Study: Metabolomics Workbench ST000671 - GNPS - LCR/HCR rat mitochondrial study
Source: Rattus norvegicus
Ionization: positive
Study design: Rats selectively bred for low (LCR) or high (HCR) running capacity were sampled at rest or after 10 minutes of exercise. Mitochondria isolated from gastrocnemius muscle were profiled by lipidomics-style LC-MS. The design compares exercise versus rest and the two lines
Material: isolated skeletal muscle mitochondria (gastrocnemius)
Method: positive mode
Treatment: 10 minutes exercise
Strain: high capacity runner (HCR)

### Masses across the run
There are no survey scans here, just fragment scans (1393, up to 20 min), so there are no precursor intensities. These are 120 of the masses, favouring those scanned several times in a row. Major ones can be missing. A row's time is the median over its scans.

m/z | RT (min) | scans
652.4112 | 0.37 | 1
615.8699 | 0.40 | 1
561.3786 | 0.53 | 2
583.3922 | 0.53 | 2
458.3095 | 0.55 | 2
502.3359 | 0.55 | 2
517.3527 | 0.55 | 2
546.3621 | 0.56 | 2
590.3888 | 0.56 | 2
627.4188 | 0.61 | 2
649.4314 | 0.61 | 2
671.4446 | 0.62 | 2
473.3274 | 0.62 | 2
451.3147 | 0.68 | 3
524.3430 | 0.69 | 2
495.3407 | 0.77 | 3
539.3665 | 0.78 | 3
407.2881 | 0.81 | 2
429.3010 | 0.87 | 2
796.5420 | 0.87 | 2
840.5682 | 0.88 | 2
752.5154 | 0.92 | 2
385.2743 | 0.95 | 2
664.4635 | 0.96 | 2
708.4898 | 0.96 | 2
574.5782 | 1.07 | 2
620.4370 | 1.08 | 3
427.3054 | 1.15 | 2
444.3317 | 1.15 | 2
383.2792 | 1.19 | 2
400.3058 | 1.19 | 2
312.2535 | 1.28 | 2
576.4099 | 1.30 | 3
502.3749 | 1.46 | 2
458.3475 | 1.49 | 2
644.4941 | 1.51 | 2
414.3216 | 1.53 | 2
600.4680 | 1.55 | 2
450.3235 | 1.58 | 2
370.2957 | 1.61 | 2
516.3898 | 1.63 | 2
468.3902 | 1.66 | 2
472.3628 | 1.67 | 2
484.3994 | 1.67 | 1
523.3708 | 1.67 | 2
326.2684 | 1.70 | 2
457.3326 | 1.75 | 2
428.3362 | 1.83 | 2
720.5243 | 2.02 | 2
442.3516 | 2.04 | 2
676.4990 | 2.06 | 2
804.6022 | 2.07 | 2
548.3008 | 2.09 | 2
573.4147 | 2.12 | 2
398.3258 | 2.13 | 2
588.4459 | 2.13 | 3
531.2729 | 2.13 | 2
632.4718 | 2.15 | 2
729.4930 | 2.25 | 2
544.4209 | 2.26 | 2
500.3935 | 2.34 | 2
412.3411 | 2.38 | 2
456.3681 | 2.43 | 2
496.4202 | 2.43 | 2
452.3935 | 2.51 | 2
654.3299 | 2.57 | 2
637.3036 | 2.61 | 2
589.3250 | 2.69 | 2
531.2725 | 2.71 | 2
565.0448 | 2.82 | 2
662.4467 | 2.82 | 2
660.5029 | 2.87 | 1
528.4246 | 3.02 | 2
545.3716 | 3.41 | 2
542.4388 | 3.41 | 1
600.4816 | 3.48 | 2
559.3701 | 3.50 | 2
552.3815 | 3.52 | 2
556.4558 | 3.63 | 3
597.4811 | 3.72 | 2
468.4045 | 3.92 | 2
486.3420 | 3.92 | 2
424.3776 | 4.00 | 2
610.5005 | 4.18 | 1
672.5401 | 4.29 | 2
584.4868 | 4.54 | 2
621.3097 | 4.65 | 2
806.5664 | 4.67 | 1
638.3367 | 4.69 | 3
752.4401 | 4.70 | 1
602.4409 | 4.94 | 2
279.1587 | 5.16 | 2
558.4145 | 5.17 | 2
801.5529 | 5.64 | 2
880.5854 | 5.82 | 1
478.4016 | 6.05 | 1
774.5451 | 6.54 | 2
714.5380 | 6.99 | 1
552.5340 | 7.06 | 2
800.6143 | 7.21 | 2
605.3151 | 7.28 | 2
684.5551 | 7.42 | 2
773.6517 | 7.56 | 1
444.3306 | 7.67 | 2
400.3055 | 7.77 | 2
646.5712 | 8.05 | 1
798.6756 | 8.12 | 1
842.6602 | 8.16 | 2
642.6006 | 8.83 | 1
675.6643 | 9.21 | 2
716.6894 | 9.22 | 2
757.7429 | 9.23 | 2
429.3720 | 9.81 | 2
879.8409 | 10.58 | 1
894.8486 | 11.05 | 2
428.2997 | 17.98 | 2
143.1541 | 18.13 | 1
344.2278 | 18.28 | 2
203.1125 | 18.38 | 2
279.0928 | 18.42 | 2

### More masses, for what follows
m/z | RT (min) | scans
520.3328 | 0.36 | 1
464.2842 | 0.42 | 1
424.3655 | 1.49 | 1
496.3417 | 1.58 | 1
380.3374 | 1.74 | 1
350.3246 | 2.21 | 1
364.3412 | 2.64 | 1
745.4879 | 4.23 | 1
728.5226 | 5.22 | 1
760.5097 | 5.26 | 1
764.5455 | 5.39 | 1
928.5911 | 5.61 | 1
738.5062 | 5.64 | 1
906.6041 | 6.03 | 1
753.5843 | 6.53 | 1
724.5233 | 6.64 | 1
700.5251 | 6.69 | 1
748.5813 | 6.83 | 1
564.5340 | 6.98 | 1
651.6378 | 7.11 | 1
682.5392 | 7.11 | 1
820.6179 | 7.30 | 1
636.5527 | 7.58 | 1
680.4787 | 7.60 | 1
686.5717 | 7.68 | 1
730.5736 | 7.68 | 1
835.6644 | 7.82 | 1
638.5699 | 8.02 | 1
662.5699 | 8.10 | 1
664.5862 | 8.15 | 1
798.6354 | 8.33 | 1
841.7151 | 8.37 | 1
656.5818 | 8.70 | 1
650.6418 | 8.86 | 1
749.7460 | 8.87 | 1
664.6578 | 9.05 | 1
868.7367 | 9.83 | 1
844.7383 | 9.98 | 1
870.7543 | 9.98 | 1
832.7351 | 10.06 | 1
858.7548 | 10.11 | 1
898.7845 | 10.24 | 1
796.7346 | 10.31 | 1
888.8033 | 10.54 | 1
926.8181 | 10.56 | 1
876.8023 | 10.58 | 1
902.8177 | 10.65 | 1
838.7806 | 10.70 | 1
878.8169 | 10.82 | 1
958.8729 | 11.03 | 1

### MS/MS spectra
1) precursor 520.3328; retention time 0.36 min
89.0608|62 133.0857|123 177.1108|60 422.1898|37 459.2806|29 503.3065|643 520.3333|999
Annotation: [M+NH4]+ of C22H46O12, probably undecaethylene glycol, OCCOCCOCCOCCOCCOCCOCCOCCOCCOCCOCCO. (p = 0.84). Likely class: Organooxygen compounds.
Peak formulas, by exact mass: 89.0608 = C4H9O2+ | 133.0857 = C6H13O3+ | 459.2806 = C20H43O11+ (C2H7NO lost) | 503.3065 = C22H47O12+ (NH3 lost) | 520.3333 = C22H50NO12+ precursor
Structure candidates for C22H46O12 [M+NH4]+, most likely first: undecaethylene glycol, OCCOCCOCCOCCOCCOCCOCCOCCOCCOCCOCCO, p=84% | other, p=16%

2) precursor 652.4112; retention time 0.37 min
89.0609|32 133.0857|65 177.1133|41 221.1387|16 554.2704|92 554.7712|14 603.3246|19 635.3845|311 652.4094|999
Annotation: [M+NH4]+ of C28H58O15; best candidate, uncertain: HO-PEG14-OH, OCCOCCOCCOCCOCCOCCOCCOCCOCCOCCOCCOCCOCCOCCO. (p = 0.62). Likely class: Organooxygen compounds.
Peak formulas, by exact mass: 89.0609 = C4H9O2+ | 133.0857 = C6H13O3+ | 177.1133 = C8H17O4+ | 221.1387 = C10H21O5+ | 635.3845 = C28H59O15+ (NH3 lost) | 652.4094 = C28H62NO15+ precursor
Structure candidates for C28H58O15 [M+NH4]+, most likely first: HO-PEG14-OH, OCCOCCOCCOCCOCCOCCOCCOCCOCCOCCOCCOCCOCCOCCO, p=62% | other, p=38%

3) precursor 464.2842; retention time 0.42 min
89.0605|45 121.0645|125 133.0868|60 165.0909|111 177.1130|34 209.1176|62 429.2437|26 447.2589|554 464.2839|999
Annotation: [M+NH4]+ of C22H38O9, probably OCCOCCOCCOCCOCCOCCOCCOCCOc1ccccc1. (p = 0.73).
Peak formulas, by exact mass: 89.0605 = C4H9O2+ | 121.0645 = C8H9O+ | 133.0868 = C6H13O3+ | 165.0909 = C10H13O2+ | 177.1130 = C8H17O4+ | 209.1176 = C12H17O3+ | 447.2589 = C22H39O9+ (NH3 lost) | 464.2839 = C22H42NO9+ precursor
Structure candidates for C22H38O9 [M+NH4]+, most likely first: OCCOCCOCCOCCOCCOCCOCCOCCOc1ccccc1, p=73% | other, p=27%

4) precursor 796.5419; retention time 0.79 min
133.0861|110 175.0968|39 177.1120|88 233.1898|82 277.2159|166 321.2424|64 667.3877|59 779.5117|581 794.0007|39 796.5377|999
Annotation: [M+NH4]+ of C40H74O14; best candidate, uncertain: Triton X-100.13, CC(C)(C)CC(C)(C)c1ccc(OCCOCCOCCOCCOCCOCCOCCOCCOCCOCCOCCOCCOCCO)cc1. (p = 0.66).
Peak formulas, by exact mass: 133.0861 = C6H13O3+ | 175.0968 = C8H15O4+ | 177.1120 = C8H17O4+ | 233.1898 = C16H25O+ | 277.2159 = C18H29O2+ | 321.2424 = C20H33O3+ | 667.3877 = C32H59O14+ | 779.5117 = C40H75O14+ (NH3 lost) | 796.5377 = C40H78NO14+ precursor
Structure candidates for C40H74O14 [M+NH4]+, most likely first: Triton X-100.13, CC(C)(C)CC(C)(C)c1ccc(OCCOCCOCCOCCOCCOCCOCCOCCOCCOCCOCCOCCOCCO)cc1, p=66% | other, p=34%

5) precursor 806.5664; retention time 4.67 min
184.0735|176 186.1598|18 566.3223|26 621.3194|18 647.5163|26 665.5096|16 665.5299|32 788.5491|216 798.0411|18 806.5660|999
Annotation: Fragments are those of a phosphatidylcholine. Mass fits PC 38:6, C46H80NO8P, as [M+H]+.
Peak formulas, by exact mass: 184.0735 = C5H15NO4P+ | 566.3223 = C30H49NO7P+ | 647.5163 = C40H72O4P+ | 665.5299 = C40H74O5P+ | 806.5660 = C46H81NO8P+ precursor

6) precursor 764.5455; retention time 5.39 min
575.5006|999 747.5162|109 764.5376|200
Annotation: Level 3: PG 34:2 | C40H75O10P | [M+NH4]+. Only the total of carbons and double bonds is known.
Peak formulas, by exact mass: 575.5006 = C37H67O4+ | 747.5162 = C40H76O10P+ (NH3 lost) | 764.5376 = C40H79NO10P+ precursor

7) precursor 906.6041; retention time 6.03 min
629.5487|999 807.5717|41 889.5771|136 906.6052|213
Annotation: [M+NH4]+ of PI 38:3, C47H85O13P (rule-based lipid annotation). Only the total of carbons and double bonds is known.
Peak formulas, by exact mass: 629.5487 = C41H73O4+ | 889.5771 = C47H86O13P+ (NH3 lost) | 906.6052 = C47H89NO13P+ precursor

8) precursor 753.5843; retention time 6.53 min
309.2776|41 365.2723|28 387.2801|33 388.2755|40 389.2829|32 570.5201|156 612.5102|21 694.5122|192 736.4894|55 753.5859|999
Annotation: Probably SM 36:1;O2, C41H83N2O6P, as [M+Na]+. (p = 0.88).
Peak formulas, by exact mass: 694.5122 = C38H74NNaO6P+ (C3H9N lost) | 753.5859 = C41H83N2NaO6P+ precursor

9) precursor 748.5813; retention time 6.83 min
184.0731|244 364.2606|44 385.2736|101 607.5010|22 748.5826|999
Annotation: Fragments are those of a phosphatidylcholine. Mass fits PC 33:0, C41H82NO8P, as [M+H]+.
Peak formulas, by exact mass: 184.0731 = C5H15NO4P+ | 364.2606 = C18H39NO4P+ | 748.5826 = C41H83NO8P+ precursor

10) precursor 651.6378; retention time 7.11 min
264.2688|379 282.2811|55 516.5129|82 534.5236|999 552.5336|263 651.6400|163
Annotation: [M+NH4]+ of Cer 41:2;O2, C41H79NO3. (p = 0.91).
Peak formulas, by exact mass: 264.2688 = C18H34N+ | 282.2811 = C18H36NO+ | 534.5236 = C35H68NO2+ | 552.5336 = C35H70NO3+ (C6H13N lost) | 651.6400 = C41H83N2O3+ precursor

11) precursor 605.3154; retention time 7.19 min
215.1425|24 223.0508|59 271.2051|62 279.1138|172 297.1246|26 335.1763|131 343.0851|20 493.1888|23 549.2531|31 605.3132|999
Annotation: [M+H]+, C33H50O6P2, O1CC2(COP(Oc3ccc(C(C)(C)C)cc3C(C)(C)C)OC2)COP1Oc1ccc(C(C)(C)C)cc1C(C)(C)C, Bis (2,4-di-tert-butylphenyl) pentaerythritol diphosphite [level 2].
Peak formulas, by exact mass: 215.1425 = C15H19O+ | 271.2051 = C19H27O+ | 605.3132 = C33H51O6P2+ precursor

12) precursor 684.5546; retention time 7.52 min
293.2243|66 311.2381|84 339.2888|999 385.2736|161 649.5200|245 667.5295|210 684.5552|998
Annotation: DG 18:1_22:6, C43H70O5, [M+NH4]+; diacylglycerol by its class-specific fragments.
Peak formulas, by exact mass: 311.2381 = C22H31O+ | 339.2888 = C21H39O3+ | 385.2736 = C25H37O3+ | 649.5200 = C43H69O4+ (H2O + NH3 lost) | 667.5295 = C43H71O5+ (NH3 lost) | 684.5552 = C43H74NO5+ precursor

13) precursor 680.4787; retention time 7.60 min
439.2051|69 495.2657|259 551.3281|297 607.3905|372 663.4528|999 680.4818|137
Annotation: [M+NH4]+ of C42H63O4P, probably Tris(2,4-di-tert-butylphenyl)phosphate, CC(C)(C)c1ccc(OP(=O)(Oc2ccc(C(C)(C)C)cc2C(C)(C)C)Oc2ccc(C(C)(C)C)cc2C(C)(C)C)c(C(C)(C)C)c1. (p = 0.73). Likely class: Organic phosphoric acids and derivatives.
Peak formulas, by exact mass: 439.2051 = C26H32O4P+ | 495.2657 = C30H40O4P+ | 551.3281 = C34H48O4P+ | 607.3905 = C38H56O4P+ (C4H11N lost) | 663.4528 = C42H64O4P+ (NH3 lost) | 680.4818 = C42H67NO4P+ precursor
Structure candidates for C42H63O4P [M+NH4]+, most likely first: Tris(2,4-di-tert-butylphenyl)phosphate, CC(C)(C)c1ccc(OP(=O)(Oc2ccc(C(C)(C)C)cc2C(C)(C)C)Oc2ccc(C(C)(C)C)cc2C(C)(C)C)c(C(C)(C)C)c1, p=73% | tris(3,5-ditert-butylphenyl) phosphate, CC(C)(C)c1cc(OP(=O)(Oc2cc(C(C)(C)C)cc(C(C)(C)C)c2)Oc2cc(C(C)(C)C)cc(C(C)(C)C)c2)cc(C(C)(C)C)c1, p=4% | other, p=23%

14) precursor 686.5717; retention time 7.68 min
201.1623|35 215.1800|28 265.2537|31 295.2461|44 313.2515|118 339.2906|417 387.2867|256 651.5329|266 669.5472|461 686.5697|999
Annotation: Lipid: DG 18:1_22:5 (C43H72O5, [M+NH4]+).
Peak formulas, by exact mass: 215.1800 = C16H23+ | 265.2537 = C18H33O+ | 313.2515 = C22H33O+ | 339.2906 = C21H39O3+ | 651.5329 = C43H71O4+ (H2O + NH3 lost) | 669.5472 = C43H73O5+ (NH3 lost) | 686.5697 = C43H76NO5+ precursor

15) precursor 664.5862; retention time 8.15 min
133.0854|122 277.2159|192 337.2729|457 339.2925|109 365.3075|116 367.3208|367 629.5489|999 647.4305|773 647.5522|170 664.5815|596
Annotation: Fragments are those of a diacylglycerol. Mass fits DG 18:2_20:1, C41H74O5, as [M+NH4]+.
Peak formulas, by exact mass: 277.2159 = C18H29O2+ | 337.2729 = C21H37O3+ | 339.2925 = C24H37N+• | 365.3075 = C23H41O3+ | 367.3208 = C23H43O3+ | 629.5489 = C41H73O4+ (H2O + NH3 lost) | 664.5815 = C41H78NO5+ precursor

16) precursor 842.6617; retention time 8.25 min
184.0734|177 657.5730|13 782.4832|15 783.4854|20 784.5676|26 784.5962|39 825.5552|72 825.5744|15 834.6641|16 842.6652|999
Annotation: PC 40:2, C48H92NO8P, [M+H]+; phosphatidylcholine by its class-specific fragments.
Peak formulas, by exact mass: 184.0734 = C5H15NO4P+ | 784.5962 = C45H85O8P+• | 842.6652 = C48H93NO8P+ precursor

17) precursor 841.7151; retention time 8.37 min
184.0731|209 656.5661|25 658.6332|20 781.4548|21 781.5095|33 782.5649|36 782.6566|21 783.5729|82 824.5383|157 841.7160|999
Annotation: sphingomyelin; SM 44:2;O2; C49H97N2O6P; [M+H]+. Only the total of carbons and double bonds is known.
Peak formulas, by exact mass: 184.0731 = C5H15NO4P+ | 841.7160 = C49H98N2O6P+ precursor

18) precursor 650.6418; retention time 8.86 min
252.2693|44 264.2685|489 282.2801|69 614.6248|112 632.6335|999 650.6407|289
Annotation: [M+H]+ of Cer 18:1;O2/24:0, C42H83NO3 (rule-based lipid annotation).
Peak formulas, by exact mass: 252.2693 = C17H34N+ | 264.2685 = C18H34N+ | 282.2801 = C18H36NO+ | 614.6248 = C42H80NO+ (2 H2O lost) | 632.6335 = C42H82NO2+ (H2O lost) | 650.6407 = C42H84NO3+ precursor

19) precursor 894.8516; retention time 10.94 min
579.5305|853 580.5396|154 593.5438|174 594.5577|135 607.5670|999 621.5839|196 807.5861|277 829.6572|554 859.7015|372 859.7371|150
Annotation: Level 3: TG 53:0 | C56H108O6 | [M+NH4]+.
Peak formulas, by exact mass: 607.5670 = C39H75O4+ | 621.5839 = C40H77O4+

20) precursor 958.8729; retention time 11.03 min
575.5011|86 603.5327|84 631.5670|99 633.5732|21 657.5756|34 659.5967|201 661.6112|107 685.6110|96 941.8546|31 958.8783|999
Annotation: Level 3: TG 58:3 | C61H112O6 | [M+NH4]+.
Peak formulas, by exact mass: 575.5011 = C37H67O4+ | 603.5327 = C39H71O4+ | 631.5670 = C41H75O4+ | 659.5967 = C43H79O4+ | 661.6112 = C43H81O4+ | 685.6110 = C45H81O4+ | 941.8546 = C61H113O6+ (NH3 lost) | 958.8783 = C61H116NO6+ precursor

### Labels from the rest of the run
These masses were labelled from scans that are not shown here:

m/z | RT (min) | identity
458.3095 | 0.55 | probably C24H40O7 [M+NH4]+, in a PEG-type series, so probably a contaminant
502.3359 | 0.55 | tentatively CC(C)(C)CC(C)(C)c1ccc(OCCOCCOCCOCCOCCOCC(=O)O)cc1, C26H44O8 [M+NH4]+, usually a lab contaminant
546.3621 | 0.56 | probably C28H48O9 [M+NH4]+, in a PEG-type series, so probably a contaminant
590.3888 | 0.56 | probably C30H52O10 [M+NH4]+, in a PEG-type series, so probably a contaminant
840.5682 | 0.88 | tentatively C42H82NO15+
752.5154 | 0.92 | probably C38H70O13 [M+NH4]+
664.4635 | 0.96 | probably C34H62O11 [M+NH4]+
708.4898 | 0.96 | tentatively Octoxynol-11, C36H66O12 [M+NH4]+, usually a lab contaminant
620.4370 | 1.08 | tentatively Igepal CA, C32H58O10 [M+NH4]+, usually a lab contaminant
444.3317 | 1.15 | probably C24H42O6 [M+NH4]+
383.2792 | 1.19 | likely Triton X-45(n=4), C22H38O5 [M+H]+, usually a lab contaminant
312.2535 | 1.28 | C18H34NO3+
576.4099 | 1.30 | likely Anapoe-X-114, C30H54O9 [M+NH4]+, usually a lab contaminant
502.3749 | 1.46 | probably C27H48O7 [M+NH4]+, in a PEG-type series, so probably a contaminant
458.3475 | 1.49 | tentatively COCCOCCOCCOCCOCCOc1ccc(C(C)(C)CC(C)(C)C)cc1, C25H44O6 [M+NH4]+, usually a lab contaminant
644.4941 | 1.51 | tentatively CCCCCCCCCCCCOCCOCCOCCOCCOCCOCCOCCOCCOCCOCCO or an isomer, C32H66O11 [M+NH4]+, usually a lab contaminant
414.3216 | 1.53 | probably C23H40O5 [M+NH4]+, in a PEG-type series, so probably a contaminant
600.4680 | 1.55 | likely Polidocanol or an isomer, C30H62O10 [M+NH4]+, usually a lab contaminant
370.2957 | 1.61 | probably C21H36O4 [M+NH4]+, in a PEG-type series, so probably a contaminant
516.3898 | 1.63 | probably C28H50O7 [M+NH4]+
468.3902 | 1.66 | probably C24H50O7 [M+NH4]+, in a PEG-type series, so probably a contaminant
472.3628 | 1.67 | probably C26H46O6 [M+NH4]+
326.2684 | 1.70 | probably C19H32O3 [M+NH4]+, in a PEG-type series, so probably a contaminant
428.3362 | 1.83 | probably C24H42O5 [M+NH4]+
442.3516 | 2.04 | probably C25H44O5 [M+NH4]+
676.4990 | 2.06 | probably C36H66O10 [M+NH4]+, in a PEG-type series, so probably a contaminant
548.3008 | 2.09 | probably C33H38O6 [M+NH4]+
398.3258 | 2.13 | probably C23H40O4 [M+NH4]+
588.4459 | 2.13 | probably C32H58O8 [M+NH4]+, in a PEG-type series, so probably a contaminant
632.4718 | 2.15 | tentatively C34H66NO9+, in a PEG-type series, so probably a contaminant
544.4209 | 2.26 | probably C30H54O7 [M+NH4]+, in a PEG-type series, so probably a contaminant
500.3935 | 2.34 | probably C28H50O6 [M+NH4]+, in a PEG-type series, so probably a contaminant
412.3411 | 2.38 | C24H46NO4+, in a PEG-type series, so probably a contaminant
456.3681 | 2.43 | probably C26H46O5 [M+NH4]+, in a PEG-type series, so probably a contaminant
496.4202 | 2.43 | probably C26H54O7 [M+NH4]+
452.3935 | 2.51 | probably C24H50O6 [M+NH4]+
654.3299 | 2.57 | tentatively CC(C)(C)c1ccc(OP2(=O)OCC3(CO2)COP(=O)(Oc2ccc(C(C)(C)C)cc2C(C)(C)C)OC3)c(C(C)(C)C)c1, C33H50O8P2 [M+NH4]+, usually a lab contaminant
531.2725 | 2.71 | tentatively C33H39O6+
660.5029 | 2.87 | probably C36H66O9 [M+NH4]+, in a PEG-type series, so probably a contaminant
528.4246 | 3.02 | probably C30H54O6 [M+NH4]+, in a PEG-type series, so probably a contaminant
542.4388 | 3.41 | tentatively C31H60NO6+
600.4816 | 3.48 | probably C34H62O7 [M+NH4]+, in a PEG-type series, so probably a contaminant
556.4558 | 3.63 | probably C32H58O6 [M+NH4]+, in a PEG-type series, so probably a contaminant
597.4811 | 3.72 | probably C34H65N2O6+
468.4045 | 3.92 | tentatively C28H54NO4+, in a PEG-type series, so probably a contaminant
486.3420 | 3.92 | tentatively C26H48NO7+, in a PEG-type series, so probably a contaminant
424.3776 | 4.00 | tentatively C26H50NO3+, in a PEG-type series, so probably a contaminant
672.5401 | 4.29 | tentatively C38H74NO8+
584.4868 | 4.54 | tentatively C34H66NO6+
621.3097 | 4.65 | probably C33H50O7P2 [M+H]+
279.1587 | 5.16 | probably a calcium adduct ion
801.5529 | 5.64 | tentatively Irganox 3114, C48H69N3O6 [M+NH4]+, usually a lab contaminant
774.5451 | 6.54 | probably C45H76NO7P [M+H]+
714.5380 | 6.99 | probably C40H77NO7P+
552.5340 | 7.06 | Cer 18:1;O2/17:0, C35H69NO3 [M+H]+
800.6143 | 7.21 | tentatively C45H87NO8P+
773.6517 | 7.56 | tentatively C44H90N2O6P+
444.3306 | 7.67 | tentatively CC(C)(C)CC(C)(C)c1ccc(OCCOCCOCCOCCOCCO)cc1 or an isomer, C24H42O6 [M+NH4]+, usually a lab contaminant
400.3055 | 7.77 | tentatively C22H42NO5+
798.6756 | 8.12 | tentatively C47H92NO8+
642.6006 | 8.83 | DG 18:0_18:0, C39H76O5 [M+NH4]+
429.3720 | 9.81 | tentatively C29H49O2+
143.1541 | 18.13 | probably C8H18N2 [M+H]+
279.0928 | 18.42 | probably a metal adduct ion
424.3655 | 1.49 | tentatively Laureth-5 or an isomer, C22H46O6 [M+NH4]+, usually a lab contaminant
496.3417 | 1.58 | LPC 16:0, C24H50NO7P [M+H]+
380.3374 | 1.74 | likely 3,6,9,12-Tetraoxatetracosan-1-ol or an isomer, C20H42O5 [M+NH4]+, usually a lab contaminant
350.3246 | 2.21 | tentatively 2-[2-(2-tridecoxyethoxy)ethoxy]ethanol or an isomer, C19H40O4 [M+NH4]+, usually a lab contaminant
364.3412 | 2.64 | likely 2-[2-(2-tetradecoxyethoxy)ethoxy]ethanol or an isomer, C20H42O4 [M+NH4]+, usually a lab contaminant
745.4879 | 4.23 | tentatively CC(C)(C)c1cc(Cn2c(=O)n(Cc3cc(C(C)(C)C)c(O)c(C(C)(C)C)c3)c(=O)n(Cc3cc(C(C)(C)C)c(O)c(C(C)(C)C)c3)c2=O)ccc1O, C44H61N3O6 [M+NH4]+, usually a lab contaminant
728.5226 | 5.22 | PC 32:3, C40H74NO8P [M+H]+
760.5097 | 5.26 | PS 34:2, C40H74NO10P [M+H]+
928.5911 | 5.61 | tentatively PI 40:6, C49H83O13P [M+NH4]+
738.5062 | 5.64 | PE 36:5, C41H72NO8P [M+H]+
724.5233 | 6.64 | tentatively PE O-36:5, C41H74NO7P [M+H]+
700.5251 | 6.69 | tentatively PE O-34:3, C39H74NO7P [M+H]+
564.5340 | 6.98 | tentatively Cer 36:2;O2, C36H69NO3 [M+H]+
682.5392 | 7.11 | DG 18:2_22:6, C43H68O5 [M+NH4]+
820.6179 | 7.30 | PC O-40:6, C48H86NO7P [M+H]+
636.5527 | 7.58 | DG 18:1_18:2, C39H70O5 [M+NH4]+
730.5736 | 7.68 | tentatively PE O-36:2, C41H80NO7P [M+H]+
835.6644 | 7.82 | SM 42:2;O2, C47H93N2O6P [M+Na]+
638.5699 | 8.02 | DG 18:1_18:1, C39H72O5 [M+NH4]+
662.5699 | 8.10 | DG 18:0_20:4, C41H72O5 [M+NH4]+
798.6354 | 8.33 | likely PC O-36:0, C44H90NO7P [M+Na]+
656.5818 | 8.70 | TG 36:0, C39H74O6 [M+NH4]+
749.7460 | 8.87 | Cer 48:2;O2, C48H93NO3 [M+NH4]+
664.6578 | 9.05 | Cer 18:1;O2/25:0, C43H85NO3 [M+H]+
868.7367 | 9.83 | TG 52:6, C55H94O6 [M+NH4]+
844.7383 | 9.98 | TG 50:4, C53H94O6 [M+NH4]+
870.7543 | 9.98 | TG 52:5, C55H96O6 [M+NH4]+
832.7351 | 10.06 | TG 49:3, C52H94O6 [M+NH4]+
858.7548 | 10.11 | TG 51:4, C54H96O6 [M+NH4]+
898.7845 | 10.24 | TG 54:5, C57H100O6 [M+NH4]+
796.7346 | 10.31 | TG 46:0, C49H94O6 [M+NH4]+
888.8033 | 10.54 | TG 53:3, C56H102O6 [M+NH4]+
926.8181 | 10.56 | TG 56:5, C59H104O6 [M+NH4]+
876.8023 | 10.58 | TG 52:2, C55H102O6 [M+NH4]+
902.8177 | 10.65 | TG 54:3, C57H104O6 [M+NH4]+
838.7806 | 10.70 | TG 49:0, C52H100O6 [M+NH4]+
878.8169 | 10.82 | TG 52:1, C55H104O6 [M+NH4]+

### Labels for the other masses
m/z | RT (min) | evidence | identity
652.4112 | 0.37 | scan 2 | tentatively HO-PEG14-OH, C28H58O15 [M+NH4]+, usually a lab contaminant
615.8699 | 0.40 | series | likely a PEG-type polymer or detergent, one of a series with steps of C2H4O
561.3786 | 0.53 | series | likely a PEG-type polymer or detergent, one of a series with steps of C2H4O
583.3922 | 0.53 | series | likely a PEG-type polymer or detergent, one of a series with steps of C2H4O
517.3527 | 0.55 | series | likely a PEG-type polymer or detergent, one of a series with steps of C2H4O
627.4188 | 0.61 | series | likely a PEG-type polymer or detergent, one of a series with steps of C2H4O
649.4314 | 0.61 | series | likely a PEG-type polymer or detergent, one of a series with steps of C2H4O
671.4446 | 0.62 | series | likely a PEG-type polymer or detergent, one of a series with steps of C2H4O
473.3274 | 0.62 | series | likely a PEG-type polymer or detergent, one of a series with steps of C2H4O
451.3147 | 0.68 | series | likely a PEG-type polymer or detergent, one of a series with steps of C2H4O
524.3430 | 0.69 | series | likely a PEG-type polymer or detergent, one of a series with steps of C2H4O
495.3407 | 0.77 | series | likely a PEG-type polymer or detergent, one of a series with steps of C2H4O
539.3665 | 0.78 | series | likely a PEG-type polymer or detergent, one of a series with steps of C2H4O
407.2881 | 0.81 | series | likely a PEG-type polymer or detergent, one of a series with steps of C2H4O
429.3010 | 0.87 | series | likely a PEG-type polymer or detergent, one of a series with steps of C2H4O
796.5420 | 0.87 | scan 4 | tentatively Triton X-100.13, C40H74O14 [M+NH4]+, usually a lab contaminant
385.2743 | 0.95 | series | likely a PEG-type polymer or detergent, one of a series with steps of C2H4O
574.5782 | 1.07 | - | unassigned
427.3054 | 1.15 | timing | probably [M+H]+ of the molecule that gives 444.3317 (C24H42O6)
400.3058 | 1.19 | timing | probably [M+NH4]+ of the molecule that gives 383.2792 (likely Triton X-45(n=4)), usually a lab contaminant
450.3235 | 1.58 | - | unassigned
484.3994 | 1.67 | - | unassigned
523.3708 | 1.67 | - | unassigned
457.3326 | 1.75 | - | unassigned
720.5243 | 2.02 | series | likely a PEG-type polymer or detergent, one of a series with steps of C2H4O
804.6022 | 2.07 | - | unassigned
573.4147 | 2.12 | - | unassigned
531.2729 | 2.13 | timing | probably [M+H]+ of the molecule that gives 548.3008 (C33H38O6)
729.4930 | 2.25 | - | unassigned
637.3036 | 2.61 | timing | probably [M+H]+ of the molecule that gives 654.3299 (C33H50O8P2), usually a lab contaminant
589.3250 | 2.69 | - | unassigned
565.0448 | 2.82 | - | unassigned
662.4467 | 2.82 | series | likely a PEG-type polymer or detergent, one of a series with steps of C2H4O
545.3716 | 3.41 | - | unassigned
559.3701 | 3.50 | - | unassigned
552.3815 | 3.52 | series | likely a PEG-type polymer or detergent, one of a series with steps of C2H4O
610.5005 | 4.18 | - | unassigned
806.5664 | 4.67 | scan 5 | PC 38:6, C46H80NO8P [M+H]+
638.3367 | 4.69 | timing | probably [M+NH4]+ of the molecule that gives 621.3097 (C33H50O7P2)
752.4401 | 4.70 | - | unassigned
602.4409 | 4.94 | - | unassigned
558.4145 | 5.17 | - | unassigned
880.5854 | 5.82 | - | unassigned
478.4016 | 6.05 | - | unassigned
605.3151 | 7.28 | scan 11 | putatively Bis (2,4-di-tert-butylphenyl) pentaerythritol diphosphite, C33H50O6P2 [M+H]+, usually a lab contaminant
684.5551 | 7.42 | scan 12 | DG 18:1_22:6, C43H70O5 [M+NH4]+
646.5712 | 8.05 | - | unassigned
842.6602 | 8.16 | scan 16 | PC 40:2, C48H92NO8P [M+H]+
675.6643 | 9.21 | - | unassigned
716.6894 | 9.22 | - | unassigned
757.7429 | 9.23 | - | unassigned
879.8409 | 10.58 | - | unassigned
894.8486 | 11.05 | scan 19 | TG 53:0, C56H108O6 [M+NH4]+
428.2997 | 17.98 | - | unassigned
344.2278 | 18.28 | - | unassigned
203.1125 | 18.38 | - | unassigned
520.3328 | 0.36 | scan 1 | likely undecaethylene glycol, C22H46O12 [M+NH4]+, usually a lab contaminant
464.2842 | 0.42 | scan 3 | likely OCCOCCOCCOCCOCCOCCOCCOCCOc1ccccc1, C22H38O9 [M+NH4]+, usually a lab contaminant
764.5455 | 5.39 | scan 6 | PG 34:2 or its isomer BMP, C40H75O10P [M+NH4]+
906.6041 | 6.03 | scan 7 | PI 38:3, C47H85O13P [M+NH4]+
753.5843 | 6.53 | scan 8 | likely SM 36:1;O2, C41H83N2O6P [M+Na]+
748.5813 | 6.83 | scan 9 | PC 33:0, C41H82NO8P [M+H]+
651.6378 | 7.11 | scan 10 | Cer 41:2;O2, C41H79NO3 [M+NH4]+
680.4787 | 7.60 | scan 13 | likely Tris(2,4-di-tert-butylphenyl)phosphate, C42H63O4P [M+NH4]+, usually a lab contaminant
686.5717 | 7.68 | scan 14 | DG 18:1_22:5, C43H72O5 [M+NH4]+
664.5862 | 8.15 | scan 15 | DG 18:2_20:1, C41H74O5 [M+NH4]+
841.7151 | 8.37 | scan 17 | SM 44:2;O2, C49H97N2O6P [M+H]+
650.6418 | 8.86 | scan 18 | Cer 18:1;O2/24:0, C42H83NO3 [M+H]+
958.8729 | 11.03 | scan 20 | TG 58:3, C61H112O6 [M+NH4]+

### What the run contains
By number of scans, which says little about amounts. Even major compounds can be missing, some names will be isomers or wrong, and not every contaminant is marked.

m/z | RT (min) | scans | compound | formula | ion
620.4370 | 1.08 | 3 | tentatively Igepal CA, usually a lab contaminant | C32H58O10 | [M+NH4]+
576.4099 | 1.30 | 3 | likely Anapoe-X-114, usually a lab contaminant | C30H54O9 | [M+NH4]+
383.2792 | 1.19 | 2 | likely Triton X-45(n=4), usually a lab contaminant | C22H38O5 | [M+H]+
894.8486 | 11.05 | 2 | TG 53:0 | C56H108O6 | [M+NH4]+
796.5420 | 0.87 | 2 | tentatively Triton X-100.13, usually a lab contaminant | C40H74O14 | [M+NH4]+
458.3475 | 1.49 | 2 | tentatively COCCOCCOCCOCCOCCOc1ccc(C(C)(C)CC(C)(C)C)cc1, usually a lab contaminant | C25H44O6 | [M+NH4]+
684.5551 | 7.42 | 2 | DG 18:1_22:6 | C43H70O5 | [M+NH4]+
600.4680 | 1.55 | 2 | likely Polidocanol or an isomer, usually a lab contaminant | C30H62O10 | [M+NH4]+
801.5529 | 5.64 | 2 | tentatively Irganox 3114, usually a lab contaminant | C48H69N3O6 | [M+NH4]+
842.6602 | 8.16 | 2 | PC 40:2 | C48H92NO8P | [M+H]+
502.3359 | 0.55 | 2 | tentatively CC(C)(C)CC(C)(C)c1ccc(OCCOCCOCCOCCOCCOCC(=O)O)cc1, usually a lab contaminant | C26H44O8 | [M+NH4]+
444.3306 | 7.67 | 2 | tentatively CC(C)(C)CC(C)(C)c1ccc(OCCOCCOCCOCCOCCO)cc1 or an isomer, usually a lab contaminant | C24H42O6 | [M+NH4]+
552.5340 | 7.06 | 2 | Cer 18:1;O2/17:0 | C35H69NO3 | [M+H]+
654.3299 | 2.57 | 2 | tentatively CC(C)(C)c1ccc(OP2(=O)OCC3(CO2)COP(=O)(Oc2ccc(C(C)(C)C)cc2C(C)(C)C)OC3)c(C(C)(C)C)c1, usually a lab contaminant | C33H50O8P2 | [M+NH4]+
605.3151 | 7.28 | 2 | putatively Bis (2,4-di-tert-butylphenyl) pentaerythritol diphosphite, usually a lab contaminant | C33H50O6P2 | [M+H]+
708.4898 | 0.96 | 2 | tentatively Octoxynol-11, usually a lab contaminant | C36H66O12 | [M+NH4]+
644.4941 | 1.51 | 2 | tentatively CCCCCCCCCCCCOCCOCCOCCOCCOCCOCCOCCOCCOCCOCCO or an isomer, usually a lab contaminant | C32H66O11 | [M+NH4]+
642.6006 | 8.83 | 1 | DG 18:0_18:0 | C39H76O5 | [M+NH4]+
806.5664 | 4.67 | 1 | PC 38:6 | C46H80NO8P | [M+H]+
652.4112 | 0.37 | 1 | tentatively HO-PEG14-OH, usually a lab contaminant | C28H58O15 | [M+NH4]+
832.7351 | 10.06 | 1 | TG 49:3 | C52H94O6 | [M+NH4]+
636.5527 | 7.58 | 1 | DG 18:1_18:2 | C39H70O5 | [M+NH4]+
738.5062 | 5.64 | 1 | PE 36:5 | C41H72NO8P | [M+H]+
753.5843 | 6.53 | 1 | likely SM 36:1;O2 | C41H83N2O6P | [M+Na]+
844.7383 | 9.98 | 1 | TG 50:4 | C53H94O6 | [M+NH4]+
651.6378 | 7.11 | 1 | Cer 41:2;O2 | C41H79NO3 | [M+NH4]+
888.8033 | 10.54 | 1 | TG 53:3 | C56H102O6 | [M+NH4]+
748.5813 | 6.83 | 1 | PC 33:0 | C41H82NO8P | [M+H]+
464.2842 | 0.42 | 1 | likely OCCOCCOCCOCCOCCOCCOCCOCCOc1ccccc1, usually a lab contaminant | C22H38O9 | [M+NH4]+
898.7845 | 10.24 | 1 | TG 54:5 | C57H100O6 | [M+NH4]+
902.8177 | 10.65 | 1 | TG 54:3 | C57H104O6 | [M+NH4]+
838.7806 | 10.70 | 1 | TG 49:0 | C52H100O6 | [M+NH4]+
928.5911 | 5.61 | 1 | tentatively PI 40:6 | C49H83O13P | [M+NH4]+
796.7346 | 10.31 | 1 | TG 46:0 | C49H94O6 | [M+NH4]+
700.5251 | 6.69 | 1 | tentatively PE O-34:3 | C39H74NO7P | [M+H]+
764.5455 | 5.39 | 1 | PG 34:2 or its isomer BMP | C40H75O10P | [M+NH4]+
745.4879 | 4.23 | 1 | tentatively CC(C)(C)c1cc(Cn2c(=O)n(Cc3cc(C(C)(C)C)c(O)c(C(C)(C)C)c3)c(=O)n(Cc3cc(C(C)(C)C)c(O)c(C(C)(C)C)c3)c2=O)ccc1O, usually a lab contaminant | C44H61N3O6 | [M+NH4]+
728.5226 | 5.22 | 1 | PC 32:3 | C40H74NO8P | [M+H]+
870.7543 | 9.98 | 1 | TG 52:5 | C55H96O6 | [M+NH4]+
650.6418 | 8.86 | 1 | Cer 18:1;O2/24:0 | C42H83NO3 | [M+H]+
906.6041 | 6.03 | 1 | PI 38:3 | C47H85O13P | [M+NH4]+
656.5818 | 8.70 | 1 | TG 36:0 | C39H74O6 | [M+NH4]+
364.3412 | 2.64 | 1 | likely 2-[2-(2-tetradecoxyethoxy)ethoxy]ethanol or an isomer, usually a lab contaminant | C20H42O4 | [M+NH4]+
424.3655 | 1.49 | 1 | tentatively Laureth-5 or an isomer, usually a lab contaminant | C22H46O6 | [M+NH4]+
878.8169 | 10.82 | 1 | TG 52:1 | C55H104O6 | [M+NH4]+
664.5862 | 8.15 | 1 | DG 18:2_20:1 | C41H74O5 | [M+NH4]+
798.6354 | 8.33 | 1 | likely PC O-36:0 | C44H90NO7P | [M+Na]+
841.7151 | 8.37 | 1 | SM 44:2;O2 | C49H97N2O6P | [M+H]+
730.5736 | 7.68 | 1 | tentatively PE O-36:2 | C41H80NO7P | [M+H]+
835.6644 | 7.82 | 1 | SM 42:2;O2 | C47H93N2O6P | [M+Na]+
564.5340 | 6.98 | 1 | tentatively Cer 36:2;O2 | C36H69NO3 | [M+H]+
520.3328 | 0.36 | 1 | likely undecaethylene glycol, usually a lab contaminant | C22H46O12 | [M+NH4]+
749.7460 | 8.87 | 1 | Cer 48:2;O2 | C48H93NO3 | [M+NH4]+
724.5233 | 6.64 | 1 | tentatively PE O-36:5 | C41H74NO7P | [M+H]+
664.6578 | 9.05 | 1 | Cer 18:1;O2/25:0 | C43H85NO3 | [M+H]+
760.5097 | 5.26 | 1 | PS 34:2 | C40H74NO10P | [M+H]+
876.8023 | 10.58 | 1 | TG 52:2 | C55H102O6 | [M+NH4]+
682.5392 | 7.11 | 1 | DG 18:2_22:6 | C43H68O5 | [M+NH4]+
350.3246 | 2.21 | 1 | tentatively 2-[2-(2-tridecoxyethoxy)ethoxy]ethanol or an isomer, usually a lab contaminant | C19H40O4 | [M+NH4]+
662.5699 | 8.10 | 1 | DG 18:0_20:4 | C41H72O5 | [M+NH4]+
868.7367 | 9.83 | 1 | TG 52:6 | C55H94O6 | [M+NH4]+
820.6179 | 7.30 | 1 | PC O-40:6 | C48H86NO7P | [M+H]+
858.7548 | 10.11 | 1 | TG 51:4 | C54H96O6 | [M+NH4]+
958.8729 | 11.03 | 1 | TG 58:3 | C61H112O6 | [M+NH4]+
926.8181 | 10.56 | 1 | TG 56:5 | C59H104O6 | [M+NH4]+
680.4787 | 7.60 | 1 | likely Tris(2,4-di-tert-butylphenyl)phosphate, usually a lab contaminant | C42H63O4P | [M+NH4]+
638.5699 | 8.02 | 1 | DG 18:1_18:1 | C39H72O5 | [M+NH4]+
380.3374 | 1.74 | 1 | likely 3,6,9,12-Tetraoxatetracosan-1-ol or an isomer, usually a lab contaminant | C20H42O5 | [M+NH4]+
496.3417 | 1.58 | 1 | LPC 16:0 | C24H50NO7P | [M+H]+
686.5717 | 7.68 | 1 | DG 18:1_22:5 | C43H72O5 | [M+NH4]+